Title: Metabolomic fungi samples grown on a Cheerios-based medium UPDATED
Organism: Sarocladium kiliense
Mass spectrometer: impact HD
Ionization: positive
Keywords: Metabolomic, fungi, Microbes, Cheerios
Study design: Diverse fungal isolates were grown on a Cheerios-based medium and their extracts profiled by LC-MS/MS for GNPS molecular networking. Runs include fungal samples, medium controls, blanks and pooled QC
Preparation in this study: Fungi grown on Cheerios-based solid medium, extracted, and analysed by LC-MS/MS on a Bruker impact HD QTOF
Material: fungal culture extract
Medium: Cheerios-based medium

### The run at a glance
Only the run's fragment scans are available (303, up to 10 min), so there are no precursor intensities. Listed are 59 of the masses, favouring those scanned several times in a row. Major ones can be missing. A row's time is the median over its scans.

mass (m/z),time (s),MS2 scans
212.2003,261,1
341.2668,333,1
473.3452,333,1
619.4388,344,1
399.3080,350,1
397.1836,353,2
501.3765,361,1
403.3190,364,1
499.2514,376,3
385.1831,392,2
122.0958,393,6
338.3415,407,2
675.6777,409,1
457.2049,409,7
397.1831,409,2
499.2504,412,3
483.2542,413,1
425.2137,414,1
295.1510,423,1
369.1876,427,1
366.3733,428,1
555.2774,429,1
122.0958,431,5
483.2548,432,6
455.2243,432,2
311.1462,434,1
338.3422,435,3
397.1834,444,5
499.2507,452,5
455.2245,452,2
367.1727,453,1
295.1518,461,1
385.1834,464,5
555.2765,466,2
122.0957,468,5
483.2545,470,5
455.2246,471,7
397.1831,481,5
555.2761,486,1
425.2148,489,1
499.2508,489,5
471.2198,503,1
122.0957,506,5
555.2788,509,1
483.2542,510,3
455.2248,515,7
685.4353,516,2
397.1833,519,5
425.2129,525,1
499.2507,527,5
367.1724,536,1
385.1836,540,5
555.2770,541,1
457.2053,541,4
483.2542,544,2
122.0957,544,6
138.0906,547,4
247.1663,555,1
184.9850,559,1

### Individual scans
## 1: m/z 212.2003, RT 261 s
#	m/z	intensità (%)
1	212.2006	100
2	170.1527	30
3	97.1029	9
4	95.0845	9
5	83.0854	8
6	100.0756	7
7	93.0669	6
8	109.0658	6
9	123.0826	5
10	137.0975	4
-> Likely formula C13H25NO ([M+H]+, ion C13H26NO+).
Fragment ions: 83.0854: C6H11+; 95.0845: C7H11+; 100.0756: C5H10NO+; 170.1527: C10H20NO+ loss of C3H6; 212.2006: C13H26NO+ precursor
Structure candidates for C13H25NO [M+H]+, most likely first: N-Ethyl-4-menthane-3-carboxamide, CCNC(=O)C1CC(C)CCC1C(C)C 0.39; N,N-diethyl-3-propan-2-ylhex-4-enamide, CC=CC(CC(=O)N(CC)CC)C(C)C 0.04; something else 0.57

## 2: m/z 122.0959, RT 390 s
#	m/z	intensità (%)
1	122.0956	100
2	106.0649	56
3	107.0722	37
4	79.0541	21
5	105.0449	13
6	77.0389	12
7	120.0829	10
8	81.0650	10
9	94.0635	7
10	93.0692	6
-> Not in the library, but it fragments like 3,5-Dimethylpyridine (Cc1cncc(C)c1) offset by +14.0157 = +CH2. So [M+H]+ of C8H11N. Reads as one more CH2 (methylated form or homolog). The scaffold is a hypothesis.
Fragment ions: 77.0389: C6H5+ loss of C2H7N; 79.0541: C6H7+ loss of C2H5N; 93.0692: C7H9+ loss of CH3N; 106.0649: C7H8N+ loss of CH4; 107.0722: C7H9N+•; 122.0956: C8H12N+ precursor

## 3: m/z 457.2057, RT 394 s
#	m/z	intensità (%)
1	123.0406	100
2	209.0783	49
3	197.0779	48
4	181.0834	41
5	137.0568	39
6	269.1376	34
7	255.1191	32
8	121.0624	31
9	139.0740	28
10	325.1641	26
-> Likely formula C20H34O10 ([M+Na]+, ion C20H34NaO10+). This scan alone may not settle the call.
Fragment ions: 139.0740: C8H11O2+; 269.1376: C14H21O5+; 325.1641: C17H25O6+

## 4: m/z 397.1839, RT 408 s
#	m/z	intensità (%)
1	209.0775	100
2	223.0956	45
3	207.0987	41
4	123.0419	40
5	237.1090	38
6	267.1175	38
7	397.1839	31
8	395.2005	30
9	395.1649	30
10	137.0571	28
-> Likely formula C18H30O8 ([M+Na]+, ion C18H30NaO8+). This scan alone may not settle the call.
Fragment ions: 207.0987: C10H16NaO3+; 397.1839: C18H30NaO8+ precursor

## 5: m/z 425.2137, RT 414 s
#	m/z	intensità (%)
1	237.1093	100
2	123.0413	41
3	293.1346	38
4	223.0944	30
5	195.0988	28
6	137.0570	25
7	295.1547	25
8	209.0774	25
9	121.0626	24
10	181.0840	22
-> Likely formula C20H34O8 ([M+Na]+, ion C20H34NaO8+).
Fragment ions: 293.1346: C14H22NaO5+

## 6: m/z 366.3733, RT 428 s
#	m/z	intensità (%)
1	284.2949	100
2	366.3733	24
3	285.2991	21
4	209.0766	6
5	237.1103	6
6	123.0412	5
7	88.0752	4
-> Likely N-cyclohexyloctadecanamide, CCCCCCCCCCCCCCCCCC(=O)NC1CCCCC1 or a close isomer (C24H47NO, [M+H]+).
Fragment ions: 88.0752: C4H10NO+; 284.2949: C18H38NO+ loss of C6H10; 366.3733: C24H48NO+ precursor

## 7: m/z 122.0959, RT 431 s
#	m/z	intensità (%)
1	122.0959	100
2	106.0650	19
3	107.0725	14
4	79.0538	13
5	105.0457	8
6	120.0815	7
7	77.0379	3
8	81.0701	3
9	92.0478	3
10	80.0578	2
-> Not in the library, but it fragments like 3,5-Dimethylpyridine (Cc1cncc(C)c1) offset by +14.0157 = +CH2. Likely C8H11N, observed as [M+H]+. Probably one more CH2 (methylated form or homolog); the site is not known. The formula is firmer than the structure.
Fragment ions: 77.0379: C6H5+ loss of C2H7N; 79.0538: C6H7+ loss of C2H5N; 81.0701: C6H9+ loss of C2H3N; 106.0650: C7H8N+ loss of CH4; 107.0725: C7H9N+•; 122.0959: C8H12N+ precursor

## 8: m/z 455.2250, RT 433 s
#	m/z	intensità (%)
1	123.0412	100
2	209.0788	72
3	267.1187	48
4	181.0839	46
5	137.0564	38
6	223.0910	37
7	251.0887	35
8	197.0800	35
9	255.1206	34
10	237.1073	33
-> Likely formula C21H36O9 ([M+Na]+, ion C21H36NaO9+). This scan alone may not settle the call.
Fragment ions: 251.0887: C11H16NaO5+

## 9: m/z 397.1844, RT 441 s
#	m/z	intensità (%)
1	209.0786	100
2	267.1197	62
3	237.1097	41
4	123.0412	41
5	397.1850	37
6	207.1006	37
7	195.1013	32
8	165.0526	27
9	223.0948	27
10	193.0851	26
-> Likely formula C18H30O8 ([M+Na]+, ion C18H30NaO8+).
Fragment ions: 207.1006: C12H15O3+; 397.1850: C18H30NaO8+ precursor

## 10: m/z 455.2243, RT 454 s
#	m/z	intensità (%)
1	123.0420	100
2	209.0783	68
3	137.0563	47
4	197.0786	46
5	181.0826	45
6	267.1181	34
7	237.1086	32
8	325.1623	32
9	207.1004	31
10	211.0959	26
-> Likely formula C21H36O9 ([M+Na]+, ion C21H36NaO9+). This scan alone may not settle the call.
Fragment ions: 207.1004: C12H15O3+; 211.0959: C11H15O4+

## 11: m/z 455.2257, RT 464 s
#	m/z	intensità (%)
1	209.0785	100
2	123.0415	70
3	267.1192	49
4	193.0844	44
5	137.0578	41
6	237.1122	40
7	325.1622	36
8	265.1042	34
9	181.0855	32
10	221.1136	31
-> Likely formula C21H36O9 ([M+Na]+, ion C21H36NaO9+).
Fragment ions: 221.1136: C11H18NaO3+; 265.1042: C12H18NaO5+

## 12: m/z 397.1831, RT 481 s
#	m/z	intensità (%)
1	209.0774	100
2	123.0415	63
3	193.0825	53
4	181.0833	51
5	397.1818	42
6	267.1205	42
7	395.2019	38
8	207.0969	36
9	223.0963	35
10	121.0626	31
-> Likely formula C18H30O8 ([M+Na]+, ion C18H30NaO8+). This scan alone may not settle the call.

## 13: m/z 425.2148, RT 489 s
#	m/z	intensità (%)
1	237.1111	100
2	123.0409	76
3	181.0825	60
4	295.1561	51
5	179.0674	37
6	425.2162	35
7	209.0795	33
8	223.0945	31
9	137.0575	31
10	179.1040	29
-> Likely formula C20H34O8 ([M+Na]+, ion C20H34NaO8+).

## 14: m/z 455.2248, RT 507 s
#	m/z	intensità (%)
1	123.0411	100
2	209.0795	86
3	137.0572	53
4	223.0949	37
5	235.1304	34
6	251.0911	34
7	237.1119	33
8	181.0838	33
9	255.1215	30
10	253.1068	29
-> Likely formula C21H36O9 ([M+Na]+, ion C21H36NaO9+). This scan alone may not settle the call.
Fragment ions: 253.1068: C13H17O5+

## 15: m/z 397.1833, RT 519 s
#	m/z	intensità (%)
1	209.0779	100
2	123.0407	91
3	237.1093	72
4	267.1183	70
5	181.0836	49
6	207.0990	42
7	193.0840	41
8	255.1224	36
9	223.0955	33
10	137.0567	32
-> Likely formula C18H30O8 ([M+Na]+, ion C18H30NaO8+).
Fragment ions: 207.0990: C10H16NaO3+

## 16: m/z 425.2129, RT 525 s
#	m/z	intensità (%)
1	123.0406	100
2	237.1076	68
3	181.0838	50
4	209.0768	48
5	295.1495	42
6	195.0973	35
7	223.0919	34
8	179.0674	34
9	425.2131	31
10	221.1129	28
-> Likely formula C20H34O8 ([M+Na]+, ion C20H34NaO8+). This scan alone may not settle the call.
Fragment ions: 221.1129: C11H18NaO3+; 425.2131: C20H34NaO8+ precursor

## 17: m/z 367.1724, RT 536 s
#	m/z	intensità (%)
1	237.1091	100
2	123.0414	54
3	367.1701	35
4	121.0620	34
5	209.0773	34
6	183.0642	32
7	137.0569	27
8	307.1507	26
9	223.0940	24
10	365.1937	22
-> Likely formula C17H28O7 ([M+Na]+, ion C17H28NaO7+). This scan alone may not settle the call.
Fragment ions: 307.1507: C15H24NaO5+ loss of C2H4O2; 367.1701: C17H28NaO7+ precursor

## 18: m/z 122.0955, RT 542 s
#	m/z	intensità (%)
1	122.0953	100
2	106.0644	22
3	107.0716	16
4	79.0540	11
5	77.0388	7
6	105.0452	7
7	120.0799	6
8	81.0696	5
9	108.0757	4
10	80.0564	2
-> Level 3: related to the [M+H]+ ion of 3,5-Dimethylpyridine, Cc1cncc(C)c1, with +CH2 (+14.0157 Da). Ion C8H12N+, neutral C8H11N. Probably one more CH2 (methylated form or homolog); the site is not known. The link is tentative.
Fragment ions: 77.0388: C6H5+ loss of C2H7N; 79.0540: C6H7+ loss of C2H5N; 81.0696: C6H9+ loss of C2H3N; 106.0644: C7H8N+ loss of CH4; 107.0716: C7H9N+•; 122.0953: C8H12N+ precursor

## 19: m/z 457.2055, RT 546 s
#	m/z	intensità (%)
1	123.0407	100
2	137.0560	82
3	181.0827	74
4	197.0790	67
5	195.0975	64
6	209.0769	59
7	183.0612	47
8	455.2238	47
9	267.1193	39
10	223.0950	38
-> Likely formula C20H34O10 ([M+Na]+, ion C20H34NaO10+). This scan alone may not settle the call.

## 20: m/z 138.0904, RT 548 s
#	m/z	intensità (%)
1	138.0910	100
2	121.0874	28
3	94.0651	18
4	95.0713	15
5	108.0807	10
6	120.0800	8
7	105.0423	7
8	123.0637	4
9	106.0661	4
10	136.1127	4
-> Likely formula C8H11NO ([M+H]+, ion C8H12NO+).
Fragment ions: 94.0651: C6H8N+ loss of C2H4O; 106.0661: C7H8N+ loss of CH4O; 108.0807: C7H10N+ loss of CH2O; 120.0800: C8H10N+ loss of H2O; 121.0874: C8H11N+•; 138.0910: C8H12NO+ precursor

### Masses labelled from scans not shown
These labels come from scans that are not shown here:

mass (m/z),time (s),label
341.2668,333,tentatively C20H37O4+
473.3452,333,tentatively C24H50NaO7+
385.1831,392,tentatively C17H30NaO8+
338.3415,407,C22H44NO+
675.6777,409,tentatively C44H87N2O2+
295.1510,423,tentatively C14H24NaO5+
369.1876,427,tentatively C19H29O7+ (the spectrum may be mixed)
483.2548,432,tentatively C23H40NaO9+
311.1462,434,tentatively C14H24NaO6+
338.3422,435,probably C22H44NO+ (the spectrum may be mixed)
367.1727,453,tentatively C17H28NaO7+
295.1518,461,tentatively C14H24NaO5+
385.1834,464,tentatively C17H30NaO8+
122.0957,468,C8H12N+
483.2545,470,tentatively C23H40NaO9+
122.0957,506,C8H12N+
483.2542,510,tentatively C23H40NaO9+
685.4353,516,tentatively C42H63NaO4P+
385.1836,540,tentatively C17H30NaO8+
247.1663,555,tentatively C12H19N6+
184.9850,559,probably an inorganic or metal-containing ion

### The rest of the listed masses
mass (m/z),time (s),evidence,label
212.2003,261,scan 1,probably C13H25NO [M+H]+
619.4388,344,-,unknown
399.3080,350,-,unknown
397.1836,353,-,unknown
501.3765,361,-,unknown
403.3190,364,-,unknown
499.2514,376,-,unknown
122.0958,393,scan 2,probably C8H11N [M+H]+
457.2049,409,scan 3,probably C20H34O10 [M+Na]+
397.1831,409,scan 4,probably C18H30O8 [M+Na]+
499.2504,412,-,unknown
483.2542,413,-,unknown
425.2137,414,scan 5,probably C20H34O8 [M+Na]+
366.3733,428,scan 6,"likely N-cyclohexyloctadecanamide or an isomer, C24H47NO [M+H]+, usually a lab contaminant"
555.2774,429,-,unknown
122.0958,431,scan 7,probably C8H11N [M+H]+
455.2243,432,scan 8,probably C21H36O9 [M+Na]+
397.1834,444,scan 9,probably C18H30O8 [M+Na]+
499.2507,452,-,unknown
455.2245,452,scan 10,probably C21H36O9 [M+Na]+
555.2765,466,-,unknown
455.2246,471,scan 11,probably C21H36O9 [M+Na]+
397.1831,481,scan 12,probably C18H30O8 [M+Na]+
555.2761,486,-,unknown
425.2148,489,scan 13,probably C20H34O8 [M+Na]+
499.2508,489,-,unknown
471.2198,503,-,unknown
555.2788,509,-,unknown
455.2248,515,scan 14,probably C21H36O9 [M+Na]+
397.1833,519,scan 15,probably C18H30O8 [M+Na]+
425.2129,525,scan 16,probably C20H34O8 [M+Na]+
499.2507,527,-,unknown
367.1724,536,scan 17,probably C17H28O7 [M+Na]+
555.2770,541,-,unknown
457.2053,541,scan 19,probably C20H34O10 [M+Na]+
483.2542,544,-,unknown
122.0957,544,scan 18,probably C8H11N [M+H]+
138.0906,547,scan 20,probably C8H11NO [M+H]+

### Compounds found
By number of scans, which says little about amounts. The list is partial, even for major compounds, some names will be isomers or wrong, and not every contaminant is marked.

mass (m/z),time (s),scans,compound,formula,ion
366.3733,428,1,"likely N-cyclohexyloctadecanamide or an isomer, usually a lab contaminant",C24H47NO,[M+H]+